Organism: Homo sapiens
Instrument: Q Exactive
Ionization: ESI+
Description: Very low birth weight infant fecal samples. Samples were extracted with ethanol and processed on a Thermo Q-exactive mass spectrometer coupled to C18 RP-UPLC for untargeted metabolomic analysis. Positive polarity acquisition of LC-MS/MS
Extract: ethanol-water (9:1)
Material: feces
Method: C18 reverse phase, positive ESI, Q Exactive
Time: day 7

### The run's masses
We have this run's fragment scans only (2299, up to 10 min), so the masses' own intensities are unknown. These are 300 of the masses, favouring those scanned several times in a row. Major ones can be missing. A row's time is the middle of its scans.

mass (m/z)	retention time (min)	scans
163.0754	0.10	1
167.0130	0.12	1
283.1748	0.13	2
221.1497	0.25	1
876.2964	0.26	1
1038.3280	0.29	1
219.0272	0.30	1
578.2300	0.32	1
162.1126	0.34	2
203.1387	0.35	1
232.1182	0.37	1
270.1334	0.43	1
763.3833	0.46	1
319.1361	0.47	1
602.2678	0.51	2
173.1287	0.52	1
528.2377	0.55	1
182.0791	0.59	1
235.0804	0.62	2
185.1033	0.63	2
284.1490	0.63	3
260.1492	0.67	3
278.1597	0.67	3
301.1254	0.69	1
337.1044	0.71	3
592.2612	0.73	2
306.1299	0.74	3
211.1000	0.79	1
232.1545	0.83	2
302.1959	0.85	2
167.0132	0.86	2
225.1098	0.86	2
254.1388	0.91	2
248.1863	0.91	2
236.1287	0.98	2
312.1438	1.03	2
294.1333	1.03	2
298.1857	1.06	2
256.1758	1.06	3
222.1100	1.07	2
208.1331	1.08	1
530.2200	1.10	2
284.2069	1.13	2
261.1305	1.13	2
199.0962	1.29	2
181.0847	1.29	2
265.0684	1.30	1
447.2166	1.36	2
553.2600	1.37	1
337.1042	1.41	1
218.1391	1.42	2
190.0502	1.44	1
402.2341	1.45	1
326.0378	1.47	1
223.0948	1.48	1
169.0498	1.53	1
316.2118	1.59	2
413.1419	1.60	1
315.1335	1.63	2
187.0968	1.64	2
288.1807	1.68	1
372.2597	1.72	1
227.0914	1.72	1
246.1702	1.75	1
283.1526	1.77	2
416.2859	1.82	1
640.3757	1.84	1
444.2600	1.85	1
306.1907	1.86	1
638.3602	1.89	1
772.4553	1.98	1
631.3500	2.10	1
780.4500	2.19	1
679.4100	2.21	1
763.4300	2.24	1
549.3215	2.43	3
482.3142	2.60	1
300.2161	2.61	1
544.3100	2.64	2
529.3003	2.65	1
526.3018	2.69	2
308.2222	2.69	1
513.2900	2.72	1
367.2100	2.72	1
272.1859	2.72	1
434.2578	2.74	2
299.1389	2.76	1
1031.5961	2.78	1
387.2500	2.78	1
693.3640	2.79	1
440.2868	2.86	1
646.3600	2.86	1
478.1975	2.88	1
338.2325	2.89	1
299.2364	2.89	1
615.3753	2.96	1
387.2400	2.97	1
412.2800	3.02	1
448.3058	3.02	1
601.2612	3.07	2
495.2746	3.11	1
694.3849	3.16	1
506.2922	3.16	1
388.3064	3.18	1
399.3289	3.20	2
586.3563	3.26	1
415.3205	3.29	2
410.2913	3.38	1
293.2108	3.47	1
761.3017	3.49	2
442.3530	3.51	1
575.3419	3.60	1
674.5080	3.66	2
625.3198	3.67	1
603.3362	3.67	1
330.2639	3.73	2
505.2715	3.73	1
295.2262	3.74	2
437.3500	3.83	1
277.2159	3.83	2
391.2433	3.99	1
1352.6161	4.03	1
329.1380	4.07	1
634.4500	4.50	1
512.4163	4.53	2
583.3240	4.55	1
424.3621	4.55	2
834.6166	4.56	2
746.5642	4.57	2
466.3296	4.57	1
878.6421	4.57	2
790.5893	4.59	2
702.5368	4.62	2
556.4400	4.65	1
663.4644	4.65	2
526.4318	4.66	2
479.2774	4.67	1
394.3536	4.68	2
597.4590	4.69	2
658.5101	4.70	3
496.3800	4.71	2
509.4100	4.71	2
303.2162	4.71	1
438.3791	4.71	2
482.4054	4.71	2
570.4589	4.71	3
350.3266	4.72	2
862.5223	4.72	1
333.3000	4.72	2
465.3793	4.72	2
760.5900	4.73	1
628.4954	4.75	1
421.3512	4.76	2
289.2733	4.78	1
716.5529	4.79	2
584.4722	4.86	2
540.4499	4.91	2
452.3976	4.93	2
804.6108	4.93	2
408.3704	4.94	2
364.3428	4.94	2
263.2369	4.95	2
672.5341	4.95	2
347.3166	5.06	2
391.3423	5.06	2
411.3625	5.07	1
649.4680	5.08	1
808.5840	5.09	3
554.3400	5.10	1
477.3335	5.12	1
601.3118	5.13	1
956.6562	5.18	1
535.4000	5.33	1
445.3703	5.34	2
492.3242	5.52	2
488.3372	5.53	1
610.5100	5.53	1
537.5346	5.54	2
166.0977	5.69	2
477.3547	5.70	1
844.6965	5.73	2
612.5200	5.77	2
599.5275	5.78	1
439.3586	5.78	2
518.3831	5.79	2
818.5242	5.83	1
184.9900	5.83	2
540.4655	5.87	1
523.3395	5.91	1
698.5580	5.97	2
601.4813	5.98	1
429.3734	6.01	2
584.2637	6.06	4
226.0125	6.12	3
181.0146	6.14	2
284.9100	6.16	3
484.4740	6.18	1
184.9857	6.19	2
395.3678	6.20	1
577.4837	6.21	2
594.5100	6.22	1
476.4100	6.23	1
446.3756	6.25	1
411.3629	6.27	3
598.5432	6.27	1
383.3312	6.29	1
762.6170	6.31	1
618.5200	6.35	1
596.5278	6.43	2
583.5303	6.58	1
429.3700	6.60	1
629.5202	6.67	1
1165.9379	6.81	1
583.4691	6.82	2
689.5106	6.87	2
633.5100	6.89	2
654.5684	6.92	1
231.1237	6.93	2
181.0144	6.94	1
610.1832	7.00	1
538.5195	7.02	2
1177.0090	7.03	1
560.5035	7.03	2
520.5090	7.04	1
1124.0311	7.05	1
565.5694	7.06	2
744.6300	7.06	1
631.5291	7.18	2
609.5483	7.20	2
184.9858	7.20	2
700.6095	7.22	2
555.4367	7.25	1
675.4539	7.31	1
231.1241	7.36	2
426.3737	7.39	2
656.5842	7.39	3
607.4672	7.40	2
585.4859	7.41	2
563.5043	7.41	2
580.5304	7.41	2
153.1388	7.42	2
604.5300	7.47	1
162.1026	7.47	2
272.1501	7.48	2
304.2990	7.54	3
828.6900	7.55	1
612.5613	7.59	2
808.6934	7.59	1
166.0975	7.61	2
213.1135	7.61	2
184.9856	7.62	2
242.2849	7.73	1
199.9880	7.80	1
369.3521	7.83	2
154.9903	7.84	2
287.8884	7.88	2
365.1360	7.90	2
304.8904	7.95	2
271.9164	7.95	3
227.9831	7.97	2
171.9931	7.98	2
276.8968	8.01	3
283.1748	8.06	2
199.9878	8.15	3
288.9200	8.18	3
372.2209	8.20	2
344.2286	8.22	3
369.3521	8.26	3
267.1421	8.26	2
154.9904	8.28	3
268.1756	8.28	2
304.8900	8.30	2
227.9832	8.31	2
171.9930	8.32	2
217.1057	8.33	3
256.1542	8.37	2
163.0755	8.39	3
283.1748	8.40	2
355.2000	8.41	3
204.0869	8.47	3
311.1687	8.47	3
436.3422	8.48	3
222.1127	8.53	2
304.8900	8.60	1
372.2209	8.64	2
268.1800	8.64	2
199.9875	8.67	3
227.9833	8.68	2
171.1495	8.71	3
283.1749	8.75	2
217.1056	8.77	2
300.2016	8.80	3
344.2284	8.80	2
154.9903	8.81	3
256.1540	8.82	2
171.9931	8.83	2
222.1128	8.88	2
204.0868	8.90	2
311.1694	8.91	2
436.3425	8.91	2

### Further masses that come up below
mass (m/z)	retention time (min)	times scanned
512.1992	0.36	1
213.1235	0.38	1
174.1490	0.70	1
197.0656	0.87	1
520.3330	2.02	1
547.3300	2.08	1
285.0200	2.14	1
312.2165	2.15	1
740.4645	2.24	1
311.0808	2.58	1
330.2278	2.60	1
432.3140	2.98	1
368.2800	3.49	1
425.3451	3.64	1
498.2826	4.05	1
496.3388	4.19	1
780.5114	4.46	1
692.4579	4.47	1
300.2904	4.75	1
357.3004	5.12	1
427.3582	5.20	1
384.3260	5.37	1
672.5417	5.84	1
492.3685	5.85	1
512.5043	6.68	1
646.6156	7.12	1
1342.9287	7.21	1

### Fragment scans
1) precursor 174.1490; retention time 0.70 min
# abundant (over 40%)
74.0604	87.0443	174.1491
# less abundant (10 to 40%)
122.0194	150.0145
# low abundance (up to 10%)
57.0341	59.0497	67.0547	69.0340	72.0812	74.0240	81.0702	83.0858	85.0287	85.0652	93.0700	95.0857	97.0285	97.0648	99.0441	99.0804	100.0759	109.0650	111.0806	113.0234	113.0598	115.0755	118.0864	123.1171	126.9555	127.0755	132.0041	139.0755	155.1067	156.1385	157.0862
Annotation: [M+H]+ of C9H19NO2; best candidate, uncertain: CC1(C)CC(O)CC(C)(C)N1O.
Peak assignments:
174.1491 C9H20NO2+ precursor
156.1385 C9H18NO+ loss of H2O
118.0864 C5H12NO2+ loss of C4H8
115.0755 C6H11O2+ loss of C3H9N
111.0806 C7H11O+
100.0759 C5H10NO+ loss of C4H10O
99.0804 C6H11O+ loss of C3H9NO
97.0648 C6H9O+
95.0857 C7H11+
87.0443 C4H7O2+ loss of C5H13N
85.0652 C5H9O+ loss of C4H11NO
85.0287 C4H5O2+
83.0858 C6H11+ loss of C3H9NO2
81.0702 C6H9+
74.0604 C3H8NO+ loss of C6H12O
74.0240 C2H4NO2+ loss of C7H16
69.0340 C4H5O+
67.0547 C5H7+
59.0497 C3H7O+ loss of C6H13NO
57.0341 C3H5O+ loss of C6H15NO
Chance of each structure for C9H19NO2 [M+H]+:
CC1(C)CC(O)CC(C)(C)N1O, p=53%
3,3,7,7-tetramethyloxazepan-5-ol, CC1(C)CC(O)CC(C)(C)ON1, p=3%
none of these, p=44%

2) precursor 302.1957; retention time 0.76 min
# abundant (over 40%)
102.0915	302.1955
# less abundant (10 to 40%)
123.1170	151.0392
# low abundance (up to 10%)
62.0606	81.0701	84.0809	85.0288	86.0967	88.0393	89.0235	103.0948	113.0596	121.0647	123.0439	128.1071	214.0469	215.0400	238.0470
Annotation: [M+H]+ of C15H27NO5; best candidate, uncertain: CC1(C)CC(OC(=O)CCC(=O)O)CC(C)(C)N1CCO.
Peak assignments:
302.1955 C15H28NO5+ precursor
151.0392 C8H7O3+
123.1170 C9H15+ loss of C6H13NO5
102.0915 C5H12NO+
89.0235 C3H5O3+
85.0288 C4H5O2+
84.0809 C5H10N+
81.0701 C6H9+
62.0606 C2H8NO+
Chance of each structure for C15H27NO5 [M+H]+:
CC1(C)CC(OC(=O)CCC(=O)O)CC(C)(C)N1CCO, p=69%
none of these, p=31%

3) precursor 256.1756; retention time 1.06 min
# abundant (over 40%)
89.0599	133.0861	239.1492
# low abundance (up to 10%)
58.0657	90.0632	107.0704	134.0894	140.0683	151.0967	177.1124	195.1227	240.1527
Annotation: [M+NH4]+ of C10H22O6: pentaethylene glycol, OCCOCCOCCOCCOCCO. Class: Organooxygen compounds.
Peak assignments:
239.1492 C10H23O6+ loss of NH3
177.1124 C8H17O4+ from *CCOCCOCCOCCO
151.0967 C6H15O4+ from *OCCOCCOCCO
133.0861 C6H13O3+ from *CCOCCOCCO
89.0599 C4H9O2+ from *CCOCCO
Chance of each structure for C10H22O6 [M+NH4]+:
pentaethylene glycol, OCCOCCOCCOCCOCCO, p=91%
none of these, p=9%

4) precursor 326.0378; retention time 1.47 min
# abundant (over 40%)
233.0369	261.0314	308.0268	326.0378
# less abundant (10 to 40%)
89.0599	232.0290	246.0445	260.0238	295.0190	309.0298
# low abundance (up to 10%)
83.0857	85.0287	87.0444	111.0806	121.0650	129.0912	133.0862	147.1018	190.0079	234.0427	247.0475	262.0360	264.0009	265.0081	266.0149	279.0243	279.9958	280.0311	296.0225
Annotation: Likely Urothion, CSc1c(C(O)CO)sc2nc3nc(N)[nH]c(=O)c3nc12 (C11H11N5O3S2, [M+H]+).
Peak assignments:
326.0378 C11H12N5O3S2+ precursor
308.0268 C11H10N5O2S2+ loss of H2O
295.0190 C10H9N5O2S2+•
280.0311 C10H10N5OS2+ loss of CH2O2
279.9958 C9H6N5O2S2+ loss of C2H6O
279.0243 C10H9N5OS2+•
261.0314 C10H7N5O2S+•
260.0238 C10H6N5O2S+
246.0445 C10H8N5OS+ loss of CH4O2S
232.0290 C9H6N5OS+ loss of C2H6O2S
85.0287 C4H5O2+
Chance of each structure for C11H11N5O3S2 [M+H]+:
Urothion, CSc1c(C(O)CO)sc2nc3nc(N)[nH]c(=O)c3nc12, p=73%
none of these, p=27%

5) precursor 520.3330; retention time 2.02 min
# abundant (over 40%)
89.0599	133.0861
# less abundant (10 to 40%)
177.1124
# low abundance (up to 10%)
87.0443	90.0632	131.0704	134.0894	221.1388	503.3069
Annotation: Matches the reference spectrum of undecaethylene glycol. Formula C22H46O12, ion [M+NH4]+, structure OCCOCCOCCOCCOCCOCCOCCOCCOCCOCCOCCO. Belongs to Organic oxygen compounds / Organooxygen compounds.
Peak assignments:
503.3069 C22H47O12+ loss of NH3
221.1388 C10H21O5+ from *CCOCCOCCOCCOCCO
177.1124 C8H17O4+ from *CCOCCOCCOCCO
133.0861 C6H13O3+ from *CCOCCOCCO
131.0704 C6H11O3+
89.0599 C4H9O2+ from *CCOCCO
87.0443 C4H7O2+

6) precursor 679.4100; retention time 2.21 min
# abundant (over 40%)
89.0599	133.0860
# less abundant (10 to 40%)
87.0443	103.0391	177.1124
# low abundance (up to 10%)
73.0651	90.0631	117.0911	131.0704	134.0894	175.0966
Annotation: Likely HO-PEG15-OH, OCCOCCOCCOCCOCCOCCOCCOCCOCCOCCOCCOCCOCCOCCOCCO (C30H62O16, [M+H]+). Class: Organooxygen compounds.
Peak assignments:
177.1124 C8H17O4+ from *CCOCCOCCOCCO
133.0860 C6H13O3+ from *CCOCCOCCO
131.0704 C6H11O3+
103.0391 C4H7O3+
89.0599 C4H9O2+ from *CCOCCO
87.0443 C4H7O2+
Chance of each structure for C30H62O16 [M+H]+:
HO-PEG15-OH, OCCOCCOCCOCCOCCOCCOCCOCCOCCOCCOCCOCCOCCOCCOCCO, p=86%
none of these, p=14%

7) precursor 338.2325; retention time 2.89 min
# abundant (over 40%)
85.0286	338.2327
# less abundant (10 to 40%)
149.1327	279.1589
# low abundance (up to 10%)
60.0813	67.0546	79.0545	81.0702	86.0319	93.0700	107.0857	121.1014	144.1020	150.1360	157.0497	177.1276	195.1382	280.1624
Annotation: Level 3: CAR 12:3 | C19H31NO4 | [M+H]+. The chain is known only by its carbons and double bonds.
Peak assignments:
338.2327 C19H32NO4+ precursor
279.1589 C16H23O4+ loss of C3H9N
177.1276 C12H17O+ loss of C7H15NO3
149.1327 C11H17+ loss of C8H15NO4
93.0700 C7H9+
85.0286 C4H5O2+
79.0545 C6H7+
60.0813 C3H10N+

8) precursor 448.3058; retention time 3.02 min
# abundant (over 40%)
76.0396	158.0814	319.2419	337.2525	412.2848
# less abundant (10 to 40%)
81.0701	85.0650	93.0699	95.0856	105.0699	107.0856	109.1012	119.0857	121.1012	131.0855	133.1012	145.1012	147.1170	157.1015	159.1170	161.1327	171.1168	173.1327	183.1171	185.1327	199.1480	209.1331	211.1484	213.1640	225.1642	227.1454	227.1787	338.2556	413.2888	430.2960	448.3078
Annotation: Level 2: glycocholic acid | C26H43NO6 | [M+H-H2O]+ | CC(CCC(=O)NCC(=O)O)C1CCC2C3C(O)CC4CC(O)CCC4(C)C3CC(O)C12C. (Lipids and lipid-like molecules > Steroids and steroid derivatives).
Peak assignments:
448.3078 C26H42NO5+ precursor
430.2960 C26H40NO4+ loss of H2O
412.2848 C26H38NO3+ loss of 2 H2O
337.2525 C24H33O+
319.2419 C24H31+
227.1787 C17H23+
225.1642 C17H21+
213.1640 C16H21+
211.1484 C16H19+
209.1331 C16H17+
199.1480 C15H19+
185.1327 C14H17+
183.1171 C14H15+
173.1327 C13H17+
171.1168 C13H15+
161.1327 C12H17+
159.1170 C12H15+
158.0814 C7H12NO3+ from *C(C)CCC(=O)NCC(=O)O
157.1015 C12H13+
147.1170 C11H15+
145.1012 C11H13+
133.1012 C10H13+
131.0855 C10H11+
121.1012 C9H13+
119.0857 C9H11+
109.1012 C8H13+
107.0856 C8H11+
105.0699 C8H9+
95.0856 C7H11+
93.0699 C7H9+
85.0650 C5H9O+
81.0701 C6H9+
76.0396 C2H6NO2+

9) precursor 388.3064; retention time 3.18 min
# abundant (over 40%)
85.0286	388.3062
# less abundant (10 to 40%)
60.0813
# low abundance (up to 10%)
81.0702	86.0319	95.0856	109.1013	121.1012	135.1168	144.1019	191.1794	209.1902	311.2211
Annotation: CAR 14:0;O, C21H41NO5, [M+H]+; acylcarnitine by its class-specific fragments. The places of the oxygens and of any double bond are not determined.
Peak assignments:
388.3062 C21H42NO5+ precursor
311.2211 C18H31O4+
209.1902 C14H25O+ loss of C7H17NO4
85.0286 C4H5O2+
60.0813 C3H10N+

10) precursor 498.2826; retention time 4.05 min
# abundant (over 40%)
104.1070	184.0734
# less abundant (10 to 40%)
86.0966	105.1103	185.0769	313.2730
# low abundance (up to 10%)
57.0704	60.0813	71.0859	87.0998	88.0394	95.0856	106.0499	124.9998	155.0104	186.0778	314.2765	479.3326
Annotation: Likely the lipid LPS 16:0 (C22H44NO9P, [M+H]+).
Peak assignments:
313.2730 C19H37O3+ loss of C3H8NO6P
184.0734 C5H15NO4P+
155.0104 C3H8O5P+
124.9998 C2H6O4P+
106.0499 C3H8NO3+
104.1070 C5H14NO+
88.0394 C3H6NO2+
86.0966 C5H12N+
60.0813 C3H10N+

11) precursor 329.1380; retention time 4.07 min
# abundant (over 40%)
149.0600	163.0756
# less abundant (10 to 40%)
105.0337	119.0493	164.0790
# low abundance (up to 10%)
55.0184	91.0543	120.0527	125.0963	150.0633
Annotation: [M+H]+ of C19H20O5; best candidate, uncertain: 2-(2-benzoyloxyethoxy)ethyl 4-methylbenzoate, Cc1ccc(C(=O)OCCOCCOC(=O)c2ccccc2)cc1. Class: Benzene and substituted derivatives.
Peak assignments:
163.0756 C10H11O2+ loss of C9H10O3
149.0600 C9H9O2+ loss of C10H12O3
125.0963 C8H13O+
119.0493 C8H7O+
105.0337 C7H5O+
Chance of each structure for C19H20O5 [M+H]+:
2-(2-benzoyloxyethoxy)ethyl 4-methylbenzoate, Cc1ccc(C(=O)OCCOCCOC(=O)c2ccccc2)cc1, p=61%
none of these, p=39%

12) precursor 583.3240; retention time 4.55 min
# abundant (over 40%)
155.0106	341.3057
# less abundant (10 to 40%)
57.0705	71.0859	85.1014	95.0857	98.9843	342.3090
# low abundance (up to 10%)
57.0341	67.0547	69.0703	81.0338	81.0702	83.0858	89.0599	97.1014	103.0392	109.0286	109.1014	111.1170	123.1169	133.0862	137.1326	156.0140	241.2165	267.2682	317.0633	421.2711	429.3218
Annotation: Likely the lipid LPI 18:0 (C27H53O12P, [M+H-H2O]+).
Peak assignments:
341.3057 C21H41O3+
317.0633 C9H18O10P+
267.2682 C18H35O+
155.0106 C3H8O5P+
123.1169 C9H15+
111.1170 C8H15+
109.1014 C8H13+
109.0286 C6H5O2+
103.0392 C4H7O3+
98.9843 H4O4P+
97.1014 C7H13+
95.0857 C7H11+
89.0599 C4H9O2+
85.1014 C6H13+
83.0858 C6H11+
81.0702 C6H9+
71.0859 C5H11+
69.0703 C5H9+
67.0547 C5H7+
57.0705 C4H9+

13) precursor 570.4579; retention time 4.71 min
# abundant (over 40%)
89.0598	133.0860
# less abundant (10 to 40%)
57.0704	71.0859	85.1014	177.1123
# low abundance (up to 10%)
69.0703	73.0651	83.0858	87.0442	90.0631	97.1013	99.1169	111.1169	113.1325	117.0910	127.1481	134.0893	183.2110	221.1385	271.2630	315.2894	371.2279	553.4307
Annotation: [M+NH4]+ of C29H60O9; a weak lead is CCCCCCCCCCCCCOCCOCCOCCOCCOCCOCCOCCOCCO or something close to it. Class: Organooxygen compounds.
Peak assignments:
371.2279 C16H35O9+ loss of C13H29N
177.1123 C8H17O4+
133.0860 C6H13O3+
117.0910 C6H13O2+
99.1169 C7H15+
89.0598 C4H9O2+
87.0442 C4H7O2+
85.1014 C6H13+
73.0651 C4H9O+
71.0859 C5H11+
57.0704 C4H9+
Chance of each structure for C29H60O9 [M+NH4]+:
CCCCCCCCCCCCCOCCOCCOCCOCCOCCOCCOCCOCCO, p=41%
CC(C)CCCCCCCCCCOCCOCCOCCOCCOCCOCCOCCOCCO, p=10%
none of these, p=49%

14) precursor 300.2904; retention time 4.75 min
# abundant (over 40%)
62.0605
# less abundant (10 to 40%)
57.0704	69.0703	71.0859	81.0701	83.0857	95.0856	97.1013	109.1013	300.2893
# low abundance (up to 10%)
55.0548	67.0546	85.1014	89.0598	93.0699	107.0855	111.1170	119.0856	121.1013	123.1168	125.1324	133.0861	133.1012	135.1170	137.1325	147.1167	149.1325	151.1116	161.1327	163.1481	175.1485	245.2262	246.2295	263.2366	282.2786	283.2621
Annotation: [M+H]+ of NAE 16:0, C18H37NO2 (rule-based lipid annotation). The spectrum gives chain length, not branching or attachment site.
Peak assignments:
300.2893 C18H38NO2+ precursor
283.2621 C18H35O2+ loss of NH3
161.1327 C12H17+
147.1167 C11H15+
133.1012 C10H13+
123.1168 C9H15+
121.1013 C9H13+
111.1170 C8H15+ loss of C10H23NO2
109.1013 C8H13+
107.0855 C8H11+
97.1013 C7H13+
95.0856 C7H11+
85.1014 C6H13+
83.0857 C6H11+
81.0701 C6H9+
71.0859 C5H11+
69.0703 C5H9+
67.0546 C5H7+
62.0605 C2H8NO+
57.0704 C4H9+
55.0548 C4H7+

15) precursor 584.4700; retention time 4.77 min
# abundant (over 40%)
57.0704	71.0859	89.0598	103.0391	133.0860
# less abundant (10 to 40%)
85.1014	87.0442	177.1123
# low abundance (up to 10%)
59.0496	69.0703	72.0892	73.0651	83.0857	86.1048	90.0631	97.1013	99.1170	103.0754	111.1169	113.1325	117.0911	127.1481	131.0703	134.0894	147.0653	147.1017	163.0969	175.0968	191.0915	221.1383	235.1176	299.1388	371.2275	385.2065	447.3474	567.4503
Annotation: [M+NH4]+ of C30H62O9; a weak lead is CCCCCCCCCCCCCCOCCOCCOCCOCCOCCOCCOCCOCCO or something close to it. Class: Organooxygen compounds.
Peak assignments:
371.2275 C16H35O9+
177.1123 C8H17O4+
147.0653 C6H11O4+
133.0860 C6H13O3+
131.0703 C6H11O3+
117.0911 C6H13O2+
103.0754 C5H11O2+
103.0391 C4H7O3+
99.1170 C7H15+
89.0598 C4H9O2+
87.0442 C4H7O2+
85.1014 C6H13+
83.0857 C6H11+
73.0651 C4H9O+
71.0859 C5H11+
69.0703 C5H9+
59.0496 C3H7O+
57.0704 C4H9+

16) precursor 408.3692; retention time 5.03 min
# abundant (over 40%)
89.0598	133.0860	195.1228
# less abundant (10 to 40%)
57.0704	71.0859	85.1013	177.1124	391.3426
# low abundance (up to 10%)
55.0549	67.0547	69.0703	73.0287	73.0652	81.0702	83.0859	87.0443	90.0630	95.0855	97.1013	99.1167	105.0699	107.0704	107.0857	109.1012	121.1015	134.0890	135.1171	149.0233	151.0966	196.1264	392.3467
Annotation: [M+NH4]+ of C22H46O5; a weak lead is 2-[2-[2-(2-tetradecoxyethoxy)ethoxy]ethoxy]ethanol, CCCCCCCCCCCCCCOCCOCCOCCOCCO or something close to it. Class: Organooxygen compounds.
Peak assignments:
391.3426 C22H47O5+ loss of NH3
195.1228 C8H19O5+
151.0966 C6H15O4+
107.0704 C4H11O3+
95.0855 C7H11+
85.1013 C6H13+
71.0859 C5H11+
69.0703 C5H9+
57.0704 C4H9+

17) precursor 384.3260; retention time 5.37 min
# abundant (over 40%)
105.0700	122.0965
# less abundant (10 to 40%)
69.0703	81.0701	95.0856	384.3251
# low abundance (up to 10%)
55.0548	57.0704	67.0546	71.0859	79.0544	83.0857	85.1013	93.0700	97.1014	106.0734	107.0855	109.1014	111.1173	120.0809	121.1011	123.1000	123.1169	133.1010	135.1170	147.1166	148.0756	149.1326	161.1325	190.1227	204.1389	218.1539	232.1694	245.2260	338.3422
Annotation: Lipid FA 18:2 amide of phenethylamine (C26H41NO, [M+H]+), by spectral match. (N-acyl amide).
Peak assignments:
384.3251 C26H42NO+ precursor
245.2260 C18H29+ loss of C8H13NO
232.1694 C15H22NO+ loss of C11H20
218.1539 C14H20NO+ loss of C12H22
204.1389 C13H18NO+ loss of C13H24
190.1227 C12H16NO+ loss of C14H26
161.1325 C12H17+
149.1326 C11H17+
148.0756 C9H10NO+
147.1166 C11H15+
135.1170 C10H15+
133.1010 C10H13+
123.1169 C9H15+
122.0965 C8H12N+
121.1011 C9H13+
120.0809 C8H10N+
111.1173 C8H15+
109.1014 C8H13+
107.0855 C8H11+
105.0700 C8H9+
97.1014 C7H13+
95.0856 C7H11+
93.0700 C7H9+
83.0857 C6H11+
81.0701 C6H9+
79.0544 C6H7+

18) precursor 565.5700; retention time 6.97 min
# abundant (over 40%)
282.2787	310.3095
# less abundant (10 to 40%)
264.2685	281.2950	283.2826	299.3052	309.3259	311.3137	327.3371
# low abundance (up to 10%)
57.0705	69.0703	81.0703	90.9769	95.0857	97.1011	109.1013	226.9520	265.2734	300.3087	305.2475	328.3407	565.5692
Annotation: [M+H]+ of C36H72N2O2; probably N-[2-(hexadecanoylamino)ethyl]octadecanamide, CCCCCCCCCCCCCCCCCC(=O)NCCNC(=O)CCCCCCCCCCCCCCC or a near isomer.
Peak assignments:
565.5692 C36H73N2O2+ precursor
327.3371 C20H43N2O+
310.3095 C20H40NO+
309.3259 C20H41N2+
305.2475 C20H33O2+
299.3052 C18H39N2O+
282.2787 C18H36NO+
281.2950 C18H37N2+
264.2685 C18H34N+
109.1013 C8H13+
95.0857 C7H11+
81.0703 C6H9+
57.0705 C4H9+

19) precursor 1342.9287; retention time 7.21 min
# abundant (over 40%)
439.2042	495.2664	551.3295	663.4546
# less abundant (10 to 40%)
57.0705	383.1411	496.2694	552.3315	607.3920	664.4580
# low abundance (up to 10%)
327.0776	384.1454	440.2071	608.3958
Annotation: Likely Tris(2,4-di-tert-butylphenyl)phosphate, CC(C)(C)c1ccc(OP(=O)(Oc2ccc(C(C)(C)C)cc2C(C)(C)C)Oc2ccc(C(C)(C)C)cc2C(C)(C)C)c(C(C)(C)C)c1 (C42H63O4P, [2M+NH4]+). Class: Organic phosphoric acids and derivatives. Another ion of the same compound would help confirm this.
Peak assignments:
57.0705 C4H9+ from *C(C)(C)C

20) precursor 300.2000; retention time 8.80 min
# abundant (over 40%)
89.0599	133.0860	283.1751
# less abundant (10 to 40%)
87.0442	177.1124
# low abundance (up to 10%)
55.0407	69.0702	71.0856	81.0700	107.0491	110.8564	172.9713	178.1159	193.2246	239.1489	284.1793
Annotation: [M+NH4]+ of C12H26O7: Hexaethylene glycol, OCCOCCOCCOCCOCCOCCO. Class: Organooxygen compounds.
Peak assignments:
283.1751 C12H27O7+ loss of NH3
133.0860 C6H13O3+ from *CCOCCOCCO
89.0599 C4H9O2+ from *CCOCCO
87.0442 C4H7O2+
Chance of each structure for C12H26O7 [M+NH4]+:
Hexaethylene glycol, OCCOCCOCCOCCOCCOCCO, p=93%
none of these, p=7%

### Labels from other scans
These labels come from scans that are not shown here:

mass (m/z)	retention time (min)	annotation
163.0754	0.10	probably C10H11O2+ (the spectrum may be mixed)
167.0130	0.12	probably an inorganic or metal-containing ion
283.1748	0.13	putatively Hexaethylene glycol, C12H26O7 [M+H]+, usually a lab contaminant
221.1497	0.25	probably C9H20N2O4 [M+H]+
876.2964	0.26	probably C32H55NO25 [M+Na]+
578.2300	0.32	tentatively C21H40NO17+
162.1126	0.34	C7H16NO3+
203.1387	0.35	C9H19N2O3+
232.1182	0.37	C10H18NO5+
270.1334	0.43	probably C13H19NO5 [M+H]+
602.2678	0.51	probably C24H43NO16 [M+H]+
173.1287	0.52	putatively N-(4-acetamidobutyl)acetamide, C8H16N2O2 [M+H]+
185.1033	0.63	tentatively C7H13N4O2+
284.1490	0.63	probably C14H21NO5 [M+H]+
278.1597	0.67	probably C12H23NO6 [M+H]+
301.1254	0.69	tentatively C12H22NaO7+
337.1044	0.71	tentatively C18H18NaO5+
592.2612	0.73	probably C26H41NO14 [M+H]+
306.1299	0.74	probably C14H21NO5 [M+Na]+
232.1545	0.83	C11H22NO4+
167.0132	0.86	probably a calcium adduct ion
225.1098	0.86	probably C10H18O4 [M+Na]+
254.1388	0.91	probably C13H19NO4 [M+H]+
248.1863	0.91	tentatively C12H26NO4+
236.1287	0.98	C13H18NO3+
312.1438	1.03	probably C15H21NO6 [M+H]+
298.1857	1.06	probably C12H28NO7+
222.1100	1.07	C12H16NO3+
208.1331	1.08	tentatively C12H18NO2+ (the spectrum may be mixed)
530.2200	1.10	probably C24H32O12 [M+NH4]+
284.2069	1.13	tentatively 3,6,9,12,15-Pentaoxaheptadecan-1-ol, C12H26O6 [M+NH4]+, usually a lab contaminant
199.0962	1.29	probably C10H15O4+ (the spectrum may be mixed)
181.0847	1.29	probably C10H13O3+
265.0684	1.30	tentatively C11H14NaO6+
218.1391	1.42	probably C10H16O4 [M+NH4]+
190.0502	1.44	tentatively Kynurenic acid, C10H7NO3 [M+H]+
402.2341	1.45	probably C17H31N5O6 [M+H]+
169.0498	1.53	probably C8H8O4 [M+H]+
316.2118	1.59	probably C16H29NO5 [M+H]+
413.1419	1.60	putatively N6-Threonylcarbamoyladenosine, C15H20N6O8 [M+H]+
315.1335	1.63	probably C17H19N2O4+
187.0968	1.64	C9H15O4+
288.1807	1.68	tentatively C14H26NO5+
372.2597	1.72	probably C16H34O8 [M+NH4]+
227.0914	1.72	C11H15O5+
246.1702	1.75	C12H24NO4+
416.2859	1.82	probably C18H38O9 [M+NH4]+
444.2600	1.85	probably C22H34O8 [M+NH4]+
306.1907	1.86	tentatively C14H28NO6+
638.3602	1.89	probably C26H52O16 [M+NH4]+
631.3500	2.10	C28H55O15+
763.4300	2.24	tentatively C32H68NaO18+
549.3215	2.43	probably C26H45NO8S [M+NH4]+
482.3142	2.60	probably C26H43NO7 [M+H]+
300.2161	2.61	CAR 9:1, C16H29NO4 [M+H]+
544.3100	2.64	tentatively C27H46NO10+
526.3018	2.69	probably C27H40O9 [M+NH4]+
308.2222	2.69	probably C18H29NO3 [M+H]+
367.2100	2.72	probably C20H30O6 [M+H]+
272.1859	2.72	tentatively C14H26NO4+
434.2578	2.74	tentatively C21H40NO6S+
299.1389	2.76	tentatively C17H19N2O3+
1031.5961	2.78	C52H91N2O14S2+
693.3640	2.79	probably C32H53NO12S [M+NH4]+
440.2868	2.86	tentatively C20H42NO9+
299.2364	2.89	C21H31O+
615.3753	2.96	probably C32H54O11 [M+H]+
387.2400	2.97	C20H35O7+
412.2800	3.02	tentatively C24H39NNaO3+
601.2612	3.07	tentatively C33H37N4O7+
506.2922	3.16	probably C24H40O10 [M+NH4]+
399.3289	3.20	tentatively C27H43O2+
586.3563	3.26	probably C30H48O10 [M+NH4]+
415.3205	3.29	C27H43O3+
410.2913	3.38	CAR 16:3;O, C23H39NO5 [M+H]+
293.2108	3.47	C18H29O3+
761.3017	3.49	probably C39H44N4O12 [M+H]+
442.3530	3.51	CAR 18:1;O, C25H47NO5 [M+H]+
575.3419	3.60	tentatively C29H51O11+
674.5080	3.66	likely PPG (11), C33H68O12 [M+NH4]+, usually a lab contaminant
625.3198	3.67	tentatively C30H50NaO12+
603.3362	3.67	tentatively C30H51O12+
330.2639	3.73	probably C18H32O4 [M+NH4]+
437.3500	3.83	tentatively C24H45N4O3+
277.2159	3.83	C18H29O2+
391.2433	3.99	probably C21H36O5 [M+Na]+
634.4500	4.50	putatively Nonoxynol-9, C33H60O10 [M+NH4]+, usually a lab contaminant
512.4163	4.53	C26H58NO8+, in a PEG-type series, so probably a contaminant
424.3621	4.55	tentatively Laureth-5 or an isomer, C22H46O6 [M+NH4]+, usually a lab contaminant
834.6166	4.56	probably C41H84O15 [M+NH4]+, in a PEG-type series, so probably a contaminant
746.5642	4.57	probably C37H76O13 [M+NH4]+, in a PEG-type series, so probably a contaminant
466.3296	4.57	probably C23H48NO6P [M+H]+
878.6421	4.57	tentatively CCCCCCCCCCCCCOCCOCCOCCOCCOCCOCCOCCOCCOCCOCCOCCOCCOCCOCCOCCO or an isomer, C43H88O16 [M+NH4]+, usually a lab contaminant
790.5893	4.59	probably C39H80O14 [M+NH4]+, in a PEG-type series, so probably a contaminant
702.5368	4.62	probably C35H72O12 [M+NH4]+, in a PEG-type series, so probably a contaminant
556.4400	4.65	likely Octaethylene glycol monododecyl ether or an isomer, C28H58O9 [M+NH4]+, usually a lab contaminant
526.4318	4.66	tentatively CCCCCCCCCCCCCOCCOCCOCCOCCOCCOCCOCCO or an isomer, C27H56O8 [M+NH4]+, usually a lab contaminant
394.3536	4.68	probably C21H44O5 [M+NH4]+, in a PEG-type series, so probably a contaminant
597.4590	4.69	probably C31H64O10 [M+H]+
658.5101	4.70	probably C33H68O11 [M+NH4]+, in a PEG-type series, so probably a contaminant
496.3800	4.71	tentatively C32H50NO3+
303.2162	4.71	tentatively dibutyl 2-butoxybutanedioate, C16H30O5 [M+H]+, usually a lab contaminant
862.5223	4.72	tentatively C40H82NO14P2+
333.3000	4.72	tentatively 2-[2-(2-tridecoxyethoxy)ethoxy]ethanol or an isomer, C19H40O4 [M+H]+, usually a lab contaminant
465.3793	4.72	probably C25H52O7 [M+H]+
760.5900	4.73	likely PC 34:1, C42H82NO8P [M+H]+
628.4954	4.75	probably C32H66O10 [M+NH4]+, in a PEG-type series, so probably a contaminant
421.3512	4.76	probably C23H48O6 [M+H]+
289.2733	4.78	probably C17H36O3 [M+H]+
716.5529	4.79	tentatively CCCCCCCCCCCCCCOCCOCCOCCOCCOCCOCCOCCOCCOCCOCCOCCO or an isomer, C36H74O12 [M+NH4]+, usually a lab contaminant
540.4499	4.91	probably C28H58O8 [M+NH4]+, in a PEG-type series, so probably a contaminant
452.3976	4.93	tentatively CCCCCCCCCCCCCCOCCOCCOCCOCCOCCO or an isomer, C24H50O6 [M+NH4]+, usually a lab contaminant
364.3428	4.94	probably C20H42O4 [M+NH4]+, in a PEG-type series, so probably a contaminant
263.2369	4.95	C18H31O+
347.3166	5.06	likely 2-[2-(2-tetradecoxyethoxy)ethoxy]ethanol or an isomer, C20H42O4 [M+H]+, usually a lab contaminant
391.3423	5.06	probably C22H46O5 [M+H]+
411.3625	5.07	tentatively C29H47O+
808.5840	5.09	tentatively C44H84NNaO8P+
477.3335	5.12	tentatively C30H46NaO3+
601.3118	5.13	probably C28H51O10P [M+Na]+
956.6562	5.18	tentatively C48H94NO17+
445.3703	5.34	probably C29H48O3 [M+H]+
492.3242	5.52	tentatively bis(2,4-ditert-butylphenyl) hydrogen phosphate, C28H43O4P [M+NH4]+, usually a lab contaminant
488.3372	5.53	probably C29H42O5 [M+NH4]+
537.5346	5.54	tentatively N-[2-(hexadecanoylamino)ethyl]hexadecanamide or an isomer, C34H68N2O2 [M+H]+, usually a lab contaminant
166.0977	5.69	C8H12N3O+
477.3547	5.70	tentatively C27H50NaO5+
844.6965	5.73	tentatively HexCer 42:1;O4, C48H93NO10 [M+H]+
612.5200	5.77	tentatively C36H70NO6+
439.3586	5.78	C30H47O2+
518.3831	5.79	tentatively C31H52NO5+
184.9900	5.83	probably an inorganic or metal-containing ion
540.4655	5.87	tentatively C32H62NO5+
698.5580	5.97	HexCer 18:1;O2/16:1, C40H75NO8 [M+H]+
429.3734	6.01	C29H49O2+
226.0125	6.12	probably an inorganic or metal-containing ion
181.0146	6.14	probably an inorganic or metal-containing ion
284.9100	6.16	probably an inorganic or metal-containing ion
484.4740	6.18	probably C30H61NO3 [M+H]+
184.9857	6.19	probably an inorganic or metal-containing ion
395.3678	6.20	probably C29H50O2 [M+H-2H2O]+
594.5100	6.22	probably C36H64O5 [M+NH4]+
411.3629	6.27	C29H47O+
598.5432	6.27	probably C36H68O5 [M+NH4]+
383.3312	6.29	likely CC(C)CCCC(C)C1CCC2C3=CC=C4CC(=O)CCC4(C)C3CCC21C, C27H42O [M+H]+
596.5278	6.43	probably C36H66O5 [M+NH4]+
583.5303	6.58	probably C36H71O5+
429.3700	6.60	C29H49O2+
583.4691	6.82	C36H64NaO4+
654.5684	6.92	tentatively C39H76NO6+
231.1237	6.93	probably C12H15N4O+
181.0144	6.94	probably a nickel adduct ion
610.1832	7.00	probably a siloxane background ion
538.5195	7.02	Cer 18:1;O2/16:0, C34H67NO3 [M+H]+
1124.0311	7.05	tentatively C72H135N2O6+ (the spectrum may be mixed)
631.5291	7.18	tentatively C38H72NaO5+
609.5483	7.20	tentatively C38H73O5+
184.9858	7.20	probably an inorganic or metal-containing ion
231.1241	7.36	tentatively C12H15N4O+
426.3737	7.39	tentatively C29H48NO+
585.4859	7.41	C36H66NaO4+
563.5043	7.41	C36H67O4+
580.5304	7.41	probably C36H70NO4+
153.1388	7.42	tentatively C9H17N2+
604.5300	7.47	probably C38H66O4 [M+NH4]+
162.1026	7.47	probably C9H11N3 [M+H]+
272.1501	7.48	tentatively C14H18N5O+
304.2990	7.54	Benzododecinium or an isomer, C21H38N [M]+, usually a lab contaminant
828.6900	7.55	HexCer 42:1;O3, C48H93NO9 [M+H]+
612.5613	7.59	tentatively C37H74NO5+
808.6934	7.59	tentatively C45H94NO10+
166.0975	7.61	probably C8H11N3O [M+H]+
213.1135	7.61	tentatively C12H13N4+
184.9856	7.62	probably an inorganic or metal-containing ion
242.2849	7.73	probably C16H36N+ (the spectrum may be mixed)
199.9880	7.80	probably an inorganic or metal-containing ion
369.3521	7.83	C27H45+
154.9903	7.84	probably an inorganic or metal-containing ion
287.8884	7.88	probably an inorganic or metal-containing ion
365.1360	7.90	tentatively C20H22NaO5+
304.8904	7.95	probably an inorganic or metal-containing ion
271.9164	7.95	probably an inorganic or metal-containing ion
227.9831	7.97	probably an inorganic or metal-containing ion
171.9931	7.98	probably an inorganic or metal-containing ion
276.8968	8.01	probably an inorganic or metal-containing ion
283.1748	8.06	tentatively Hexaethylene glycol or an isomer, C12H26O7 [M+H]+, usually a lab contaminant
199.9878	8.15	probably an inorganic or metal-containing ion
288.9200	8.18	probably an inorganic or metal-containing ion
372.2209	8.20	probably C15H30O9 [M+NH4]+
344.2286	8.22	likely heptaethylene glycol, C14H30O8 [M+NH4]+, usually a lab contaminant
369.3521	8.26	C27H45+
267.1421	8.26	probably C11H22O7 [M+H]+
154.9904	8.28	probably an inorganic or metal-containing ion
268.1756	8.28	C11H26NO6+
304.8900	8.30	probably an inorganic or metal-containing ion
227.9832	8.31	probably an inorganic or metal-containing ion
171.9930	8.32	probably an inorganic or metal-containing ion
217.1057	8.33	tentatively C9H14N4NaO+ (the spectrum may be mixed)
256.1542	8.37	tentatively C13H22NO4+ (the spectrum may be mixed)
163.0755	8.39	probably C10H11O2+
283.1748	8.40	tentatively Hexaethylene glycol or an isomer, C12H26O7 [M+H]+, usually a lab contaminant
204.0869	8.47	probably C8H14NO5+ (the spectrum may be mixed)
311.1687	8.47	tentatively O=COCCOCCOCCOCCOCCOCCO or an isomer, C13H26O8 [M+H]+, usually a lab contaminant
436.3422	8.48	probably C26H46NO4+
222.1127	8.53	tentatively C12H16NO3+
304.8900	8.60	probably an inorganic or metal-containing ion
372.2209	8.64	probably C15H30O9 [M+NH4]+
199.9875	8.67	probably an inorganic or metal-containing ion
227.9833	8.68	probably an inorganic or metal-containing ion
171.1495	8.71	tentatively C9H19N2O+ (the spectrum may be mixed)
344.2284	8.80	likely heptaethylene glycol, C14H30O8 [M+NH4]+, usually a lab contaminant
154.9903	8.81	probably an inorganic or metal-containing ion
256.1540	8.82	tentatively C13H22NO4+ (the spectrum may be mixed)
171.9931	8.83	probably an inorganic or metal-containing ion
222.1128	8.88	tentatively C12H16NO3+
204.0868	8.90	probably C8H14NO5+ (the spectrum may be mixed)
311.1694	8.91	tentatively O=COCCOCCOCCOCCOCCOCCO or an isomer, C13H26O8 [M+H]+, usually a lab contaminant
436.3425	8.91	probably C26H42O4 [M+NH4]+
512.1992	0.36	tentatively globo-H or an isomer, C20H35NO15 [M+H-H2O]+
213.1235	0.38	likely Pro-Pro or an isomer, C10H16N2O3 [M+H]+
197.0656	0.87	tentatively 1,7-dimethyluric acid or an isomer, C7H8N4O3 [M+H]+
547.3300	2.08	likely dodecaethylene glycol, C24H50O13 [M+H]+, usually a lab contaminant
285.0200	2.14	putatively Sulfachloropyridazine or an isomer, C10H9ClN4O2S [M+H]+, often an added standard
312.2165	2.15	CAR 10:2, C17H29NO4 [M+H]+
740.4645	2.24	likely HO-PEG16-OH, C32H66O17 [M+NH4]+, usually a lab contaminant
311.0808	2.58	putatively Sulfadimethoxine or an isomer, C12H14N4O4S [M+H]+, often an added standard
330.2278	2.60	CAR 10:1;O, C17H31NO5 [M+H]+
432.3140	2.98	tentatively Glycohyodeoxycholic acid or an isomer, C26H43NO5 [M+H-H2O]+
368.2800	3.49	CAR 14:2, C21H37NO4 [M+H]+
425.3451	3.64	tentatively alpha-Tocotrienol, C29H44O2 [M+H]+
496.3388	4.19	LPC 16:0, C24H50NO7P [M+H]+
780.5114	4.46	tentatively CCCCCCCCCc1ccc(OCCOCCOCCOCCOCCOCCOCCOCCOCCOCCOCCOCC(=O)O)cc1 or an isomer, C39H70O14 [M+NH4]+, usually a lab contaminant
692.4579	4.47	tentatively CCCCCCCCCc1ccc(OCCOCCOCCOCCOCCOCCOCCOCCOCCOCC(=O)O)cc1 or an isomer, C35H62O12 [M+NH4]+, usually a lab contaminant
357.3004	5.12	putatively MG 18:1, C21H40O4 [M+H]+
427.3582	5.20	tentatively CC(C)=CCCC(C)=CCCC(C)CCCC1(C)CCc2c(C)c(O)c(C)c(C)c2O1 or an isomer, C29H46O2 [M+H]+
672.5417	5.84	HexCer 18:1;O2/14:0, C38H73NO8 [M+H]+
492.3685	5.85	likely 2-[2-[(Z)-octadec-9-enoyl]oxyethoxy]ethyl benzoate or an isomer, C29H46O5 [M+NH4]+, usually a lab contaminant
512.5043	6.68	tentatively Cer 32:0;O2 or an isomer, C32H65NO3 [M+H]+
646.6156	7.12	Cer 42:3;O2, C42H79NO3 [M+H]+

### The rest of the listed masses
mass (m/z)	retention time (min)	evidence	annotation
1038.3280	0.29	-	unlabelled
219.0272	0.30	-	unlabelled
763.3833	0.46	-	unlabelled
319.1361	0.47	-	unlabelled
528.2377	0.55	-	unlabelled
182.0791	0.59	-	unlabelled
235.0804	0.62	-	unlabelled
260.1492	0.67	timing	probably [M+H-H2O]+ of the molecule that gives 278.1597 (C12H23NO6)
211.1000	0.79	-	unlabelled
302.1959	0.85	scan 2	tentatively CC1(C)CC(OC(=O)CCC(=O)O)CC(C)(C)N1CCO, C15H27NO5 [M+H]+, usually a lab contaminant
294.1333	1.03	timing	probably [M+H-H2O]+ of the molecule that gives 312.1438 (C15H21NO6)
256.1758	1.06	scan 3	pentaethylene glycol, C10H22O6 [M+NH4]+, usually a lab contaminant
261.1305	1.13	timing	probably [M+Na]+ of the molecule that gives 256.1758 (pentaethylene glycol), usually a lab contaminant
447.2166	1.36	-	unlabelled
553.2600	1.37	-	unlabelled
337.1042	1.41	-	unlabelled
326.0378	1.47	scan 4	likely Urothion, C11H11N5O3S2 [M+H]+
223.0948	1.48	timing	probably [M+Na]+ of the molecule that gives 218.1391 (C10H16O4)
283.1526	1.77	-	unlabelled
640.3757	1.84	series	likely an ethoxylated polymer, one of a series with steps of C2H4O
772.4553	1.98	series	likely an ethoxylated polymer, one of a series with steps of C2H4O
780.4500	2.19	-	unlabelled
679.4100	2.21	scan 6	likely HO-PEG15-OH, C30H62O16 [M+H]+, usually a lab contaminant
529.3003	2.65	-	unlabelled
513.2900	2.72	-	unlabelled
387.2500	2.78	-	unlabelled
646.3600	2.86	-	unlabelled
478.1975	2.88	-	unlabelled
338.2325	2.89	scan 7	CAR 12:3, C19H31NO4 [M+H]+
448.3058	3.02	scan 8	putatively glycocholic acid, C26H43NO6 [M+H-H2O]+
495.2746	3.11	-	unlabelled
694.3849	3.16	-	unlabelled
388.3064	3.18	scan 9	CAR 14:0;O, C21H41NO5 [M+H]+
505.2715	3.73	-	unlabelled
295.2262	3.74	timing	probably [M+H-H2O]+ of the molecule that gives 330.2639 (C18H32O4)
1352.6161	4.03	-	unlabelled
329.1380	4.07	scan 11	tentatively 2-(2-benzoyloxyethoxy)ethyl 4-methylbenzoate, C19H20O5 [M+H]+, usually a lab contaminant
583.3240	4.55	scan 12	likely LPI 18:0, C27H53O12P [M+H-H2O]+
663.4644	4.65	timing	probably [M+Na]+ of the molecule that gives 658.5101 (C33H68O11), in a PEG-type series, so probably a contaminant
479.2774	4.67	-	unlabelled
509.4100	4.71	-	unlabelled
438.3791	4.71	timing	probably [M+NH4]+ of the molecule that gives 421.3512 (C23H48O6)
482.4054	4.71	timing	probably [M+NH4]+ of the molecule that gives 465.3793 (C25H52O7)
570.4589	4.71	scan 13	tentatively CCCCCCCCCCCCCOCCOCCOCCOCCOCCOCCOCCOCCO or an isomer, C29H60O9 [M+NH4]+, usually a lab contaminant
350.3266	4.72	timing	probably [M+NH4]+ of the molecule that gives 333.3000 (tentatively 2-[2-(2-tridecoxyethoxy)ethoxy]ethanol or an isomer), usually a lab contaminant
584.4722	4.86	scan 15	tentatively CCCCCCCCCCCCCCOCCOCCOCCOCCOCCOCCOCCOCCO or an isomer, C30H62O9 [M+NH4]+, usually a lab contaminant
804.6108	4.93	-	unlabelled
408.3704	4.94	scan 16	tentatively 2-[2-[2-(2-tetradecoxyethoxy)ethoxy]ethoxy]ethanol or an isomer, C22H46O5 [M+NH4]+, usually a lab contaminant
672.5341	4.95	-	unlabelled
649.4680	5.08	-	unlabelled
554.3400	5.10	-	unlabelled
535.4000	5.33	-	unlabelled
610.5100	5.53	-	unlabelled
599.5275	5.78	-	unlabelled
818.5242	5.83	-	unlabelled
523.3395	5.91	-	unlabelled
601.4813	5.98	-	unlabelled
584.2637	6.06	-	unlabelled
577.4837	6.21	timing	probably [M+H]+ of the molecule that gives 594.5100 (C36H64O5)
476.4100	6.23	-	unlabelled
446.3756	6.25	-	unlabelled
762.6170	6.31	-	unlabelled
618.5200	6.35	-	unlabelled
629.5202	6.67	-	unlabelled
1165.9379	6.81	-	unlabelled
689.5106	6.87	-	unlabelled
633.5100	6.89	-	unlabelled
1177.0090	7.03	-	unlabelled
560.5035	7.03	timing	probably [M+Na]+ of the molecule that gives 538.5195 (Cer 18:1;O2/16:0)
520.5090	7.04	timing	probably [M+H-H2O]+ of the molecule that gives 538.5195 (Cer 18:1;O2/16:0)
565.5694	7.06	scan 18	likely N-[2-(hexadecanoylamino)ethyl]octadecanamide or an isomer, C36H72N2O2 [M+H]+, usually a lab contaminant
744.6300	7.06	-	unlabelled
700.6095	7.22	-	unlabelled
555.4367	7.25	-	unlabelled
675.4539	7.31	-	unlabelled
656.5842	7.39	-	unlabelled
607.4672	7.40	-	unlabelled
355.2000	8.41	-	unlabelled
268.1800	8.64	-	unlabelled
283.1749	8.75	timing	probably [M+H]+ of the molecule that gives 300.2016 (Hexaethylene glycol), usually a lab contaminant
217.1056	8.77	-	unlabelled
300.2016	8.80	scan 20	Hexaethylene glycol, C12H26O7 [M+NH4]+, usually a lab contaminant
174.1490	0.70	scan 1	tentatively CC1(C)CC(O)CC(C)(C)N1O, C9H19NO2 [M+H]+
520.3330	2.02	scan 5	putatively undecaethylene glycol, C22H46O12 [M+NH4]+, usually a lab contaminant
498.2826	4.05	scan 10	likely LPS 16:0, C22H44NO9P [M+H]+
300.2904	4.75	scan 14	NAE 16:0, C18H37NO2 [M+H]+
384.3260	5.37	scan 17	putatively FA 18:2 amide of phenethylamine, C26H41NO [M+H]+
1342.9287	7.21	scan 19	likely Tris(2,4-di-tert-butylphenyl)phosphate, C42H63O4P [2M+NH4]+, usually a lab contaminant

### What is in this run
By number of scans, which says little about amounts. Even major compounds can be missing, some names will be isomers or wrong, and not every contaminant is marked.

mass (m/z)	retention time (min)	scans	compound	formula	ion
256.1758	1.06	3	pentaethylene glycol, usually a lab contaminant	C10H22O6	[M+NH4]+
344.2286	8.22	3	likely heptaethylene glycol, usually a lab contaminant	C14H30O8	[M+NH4]+
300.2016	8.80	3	Hexaethylene glycol, usually a lab contaminant	C12H26O7	[M+NH4]+
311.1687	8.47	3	tentatively O=COCCOCCOCCOCCOCCOCCO or an isomer, usually a lab contaminant	C13H26O8	[M+H]+
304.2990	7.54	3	Benzododecinium or an isomer, usually a lab contaminant	C21H38N	[M]+
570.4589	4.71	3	tentatively CCCCCCCCCCCCCOCCOCCOCCOCCOCCOCCOCCOCCO or an isomer, usually a lab contaminant	C29H60O9	[M+NH4]+
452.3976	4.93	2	tentatively CCCCCCCCCCCCCCOCCOCCOCCOCCOCCO or an isomer, usually a lab contaminant	C24H50O6	[M+NH4]+
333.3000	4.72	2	tentatively 2-[2-(2-tridecoxyethoxy)ethoxy]ethanol or an isomer, usually a lab contaminant	C19H40O4	[M+H]+
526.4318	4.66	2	tentatively CCCCCCCCCCCCCOCCOCCOCCOCCOCCOCCOCCO or an isomer, usually a lab contaminant	C27H56O8	[M+NH4]+
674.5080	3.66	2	likely PPG (11), usually a lab contaminant	C33H68O12	[M+NH4]+
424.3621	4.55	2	tentatively Laureth-5 or an isomer, usually a lab contaminant	C22H46O6	[M+NH4]+
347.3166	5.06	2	likely 2-[2-(2-tetradecoxyethoxy)ethoxy]ethanol or an isomer, usually a lab contaminant	C20H42O4	[M+H]+
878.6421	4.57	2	tentatively CCCCCCCCCCCCCOCCOCCOCCOCCOCCOCCOCCOCCOCCOCCOCCOCCOCCOCCOCCO or an isomer, usually a lab contaminant	C43H88O16	[M+NH4]+
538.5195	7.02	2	Cer 18:1;O2/16:0	C34H67NO3	[M+H]+
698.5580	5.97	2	HexCer 18:1;O2/16:1	C40H75NO8	[M+H]+
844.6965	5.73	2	tentatively HexCer 42:1;O4	C48H93NO10	[M+H]+
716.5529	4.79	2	tentatively CCCCCCCCCCCCCCOCCOCCOCCOCCOCCOCCOCCOCCOCCOCCOCCO or an isomer, usually a lab contaminant	C36H74O12	[M+NH4]+
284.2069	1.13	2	tentatively 3,6,9,12,15-Pentaoxaheptadecan-1-ol, usually a lab contaminant	C12H26O6	[M+NH4]+
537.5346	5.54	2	tentatively N-[2-(hexadecanoylamino)ethyl]hexadecanamide or an isomer, usually a lab contaminant	C34H68N2O2	[M+H]+
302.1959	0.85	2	tentatively CC1(C)CC(OC(=O)CCC(=O)O)CC(C)(C)N1CCO, usually a lab contaminant	C15H27NO5	[M+H]+
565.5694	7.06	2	likely N-[2-(hexadecanoylamino)ethyl]octadecanamide or an isomer, usually a lab contaminant	C36H72N2O2	[M+H]+
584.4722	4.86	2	tentatively CCCCCCCCCCCCCCOCCOCCOCCOCCOCCOCCOCCOCCO or an isomer, usually a lab contaminant	C30H62O9	[M+NH4]+
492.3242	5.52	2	tentatively bis(2,4-ditert-butylphenyl) hydrogen phosphate, usually a lab contaminant	C28H43O4P	[M+NH4]+
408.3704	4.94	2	tentatively 2-[2-[2-(2-tetradecoxyethoxy)ethoxy]ethoxy]ethanol or an isomer, usually a lab contaminant	C22H46O5	[M+NH4]+
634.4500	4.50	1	putatively Nonoxynol-9, usually a lab contaminant	C33H60O10	[M+NH4]+
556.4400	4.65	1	likely Octaethylene glycol monododecyl ether or an isomer, usually a lab contaminant	C28H58O9	[M+NH4]+
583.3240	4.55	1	likely LPI 18:0	C27H53O12P	[M+H-H2O]+
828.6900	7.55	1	HexCer 42:1;O3	C48H93NO9	[M+H]+
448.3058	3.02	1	putatively glycocholic acid	C26H43NO6	[M+H-H2O]+
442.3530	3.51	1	CAR 18:1;O	C25H47NO5	[M+H]+
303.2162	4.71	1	tentatively dibutyl 2-butoxybutanedioate, usually a lab contaminant	C16H30O5	[M+H]+
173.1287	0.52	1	putatively N-(4-acetamidobutyl)acetamide	C8H16N2O2	[M+H]+
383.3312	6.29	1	likely CC(C)CCCC(C)C1CCC2C3=CC=C4CC(=O)CCC4(C)C3CCC21C	C27H42O	[M+H]+
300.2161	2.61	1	CAR 9:1	C16H29NO4	[M+H]+
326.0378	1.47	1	likely Urothion	C11H11N5O3S2	[M+H]+
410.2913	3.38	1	CAR 16:3;O	C23H39NO5	[M+H]+
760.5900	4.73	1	likely PC 34:1	C42H82NO8P	[M+H]+
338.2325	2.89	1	CAR 12:3	C19H31NO4	[M+H]+
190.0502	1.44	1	tentatively Kynurenic acid	C10H7NO3	[M+H]+
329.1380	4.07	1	tentatively 2-(2-benzoyloxyethoxy)ethyl 4-methylbenzoate, usually a lab contaminant	C19H20O5	[M+H]+
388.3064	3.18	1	CAR 14:0;O	C21H41NO5	[M+H]+
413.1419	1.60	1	putatively N6-Threonylcarbamoyladenosine	C15H20N6O8	[M+H]+
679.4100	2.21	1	likely HO-PEG15-OH, usually a lab contaminant	C30H62O16	[M+H]+
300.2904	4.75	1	NAE 16:0	C18H37NO2	[M+H]+
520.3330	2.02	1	putatively undecaethylene glycol, usually a lab contaminant	C22H46O12	[M+NH4]+
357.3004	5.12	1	putatively MG 18:1	C21H40O4	[M+H]+
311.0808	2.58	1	putatively Sulfadimethoxine or an isomer, often an added standard	C12H14N4O4S	[M+H]+
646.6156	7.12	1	Cer 42:3;O2	C42H79NO3	[M+H]+
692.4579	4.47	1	tentatively CCCCCCCCCc1ccc(OCCOCCOCCOCCOCCOCCOCCOCCOCCOCC(=O)O)cc1 or an isomer, usually a lab contaminant	C35H62O12	[M+NH4]+
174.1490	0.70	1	tentatively CC1(C)CC(O)CC(C)(C)N1O	C9H19NO2	[M+H]+
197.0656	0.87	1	tentatively 1,7-dimethyluric acid or an isomer	C7H8N4O3	[M+H]+
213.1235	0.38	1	likely Pro-Pro or an isomer	C10H16N2O3	[M+H]+
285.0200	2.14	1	putatively Sulfachloropyridazine or an isomer, often an added standard	C10H9ClN4O2S	[M+H]+
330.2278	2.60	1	CAR 10:1;O	C17H31NO5	[M+H]+
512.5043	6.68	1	tentatively Cer 32:0;O2 or an isomer	C32H65NO3	[M+H]+
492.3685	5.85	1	likely 2-[2-[(Z)-octadec-9-enoyl]oxyethoxy]ethyl benzoate or an isomer, usually a lab contaminant	C29H46O5	[M+NH4]+
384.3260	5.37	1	putatively FA 18:2 amide of phenethylamine	C26H41NO	[M+H]+
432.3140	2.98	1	tentatively Glycohyodeoxycholic acid or an isomer	C26H43NO5	[M+H-H2O]+
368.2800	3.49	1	CAR 14:2	C21H37NO4	[M+H]+
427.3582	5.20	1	tentatively CC(C)=CCCC(C)=CCCC(C)CCCC1(C)CCc2c(C)c(O)c(C)c(C)c2O1 or an isomer	C29H46O2	[M+H]+
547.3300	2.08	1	likely dodecaethylene glycol, usually a lab contaminant	C24H50O13	[M+H]+
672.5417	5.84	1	HexCer 18:1;O2/14:0	C38H73NO8	[M+H]+
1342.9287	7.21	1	likely Tris(2,4-di-tert-butylphenyl)phosphate, usually a lab contaminant	C42H63O4P	[2M+NH4]+
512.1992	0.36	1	tentatively globo-H or an isomer	C20H35NO15	[M+H-H2O]+
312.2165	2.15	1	CAR 10:2	C17H29NO4	[M+H]+
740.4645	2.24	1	likely HO-PEG16-OH, usually a lab contaminant	C32H66O17	[M+NH4]+
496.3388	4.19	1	LPC 16:0	C24H50NO7P	[M+H]+
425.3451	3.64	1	tentatively alpha-Tocotrienol	C29H44O2	[M+H]+
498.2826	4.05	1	likely LPS 16:0	C22H44NO9P	[M+H]+
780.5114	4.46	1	tentatively CCCCCCCCCc1ccc(OCCOCCOCCOCCOCCOCCOCCOCCOCCOCCOCCOCC(=O)O)cc1 or an isomer, usually a lab contaminant	C39H70O14	[M+NH4]+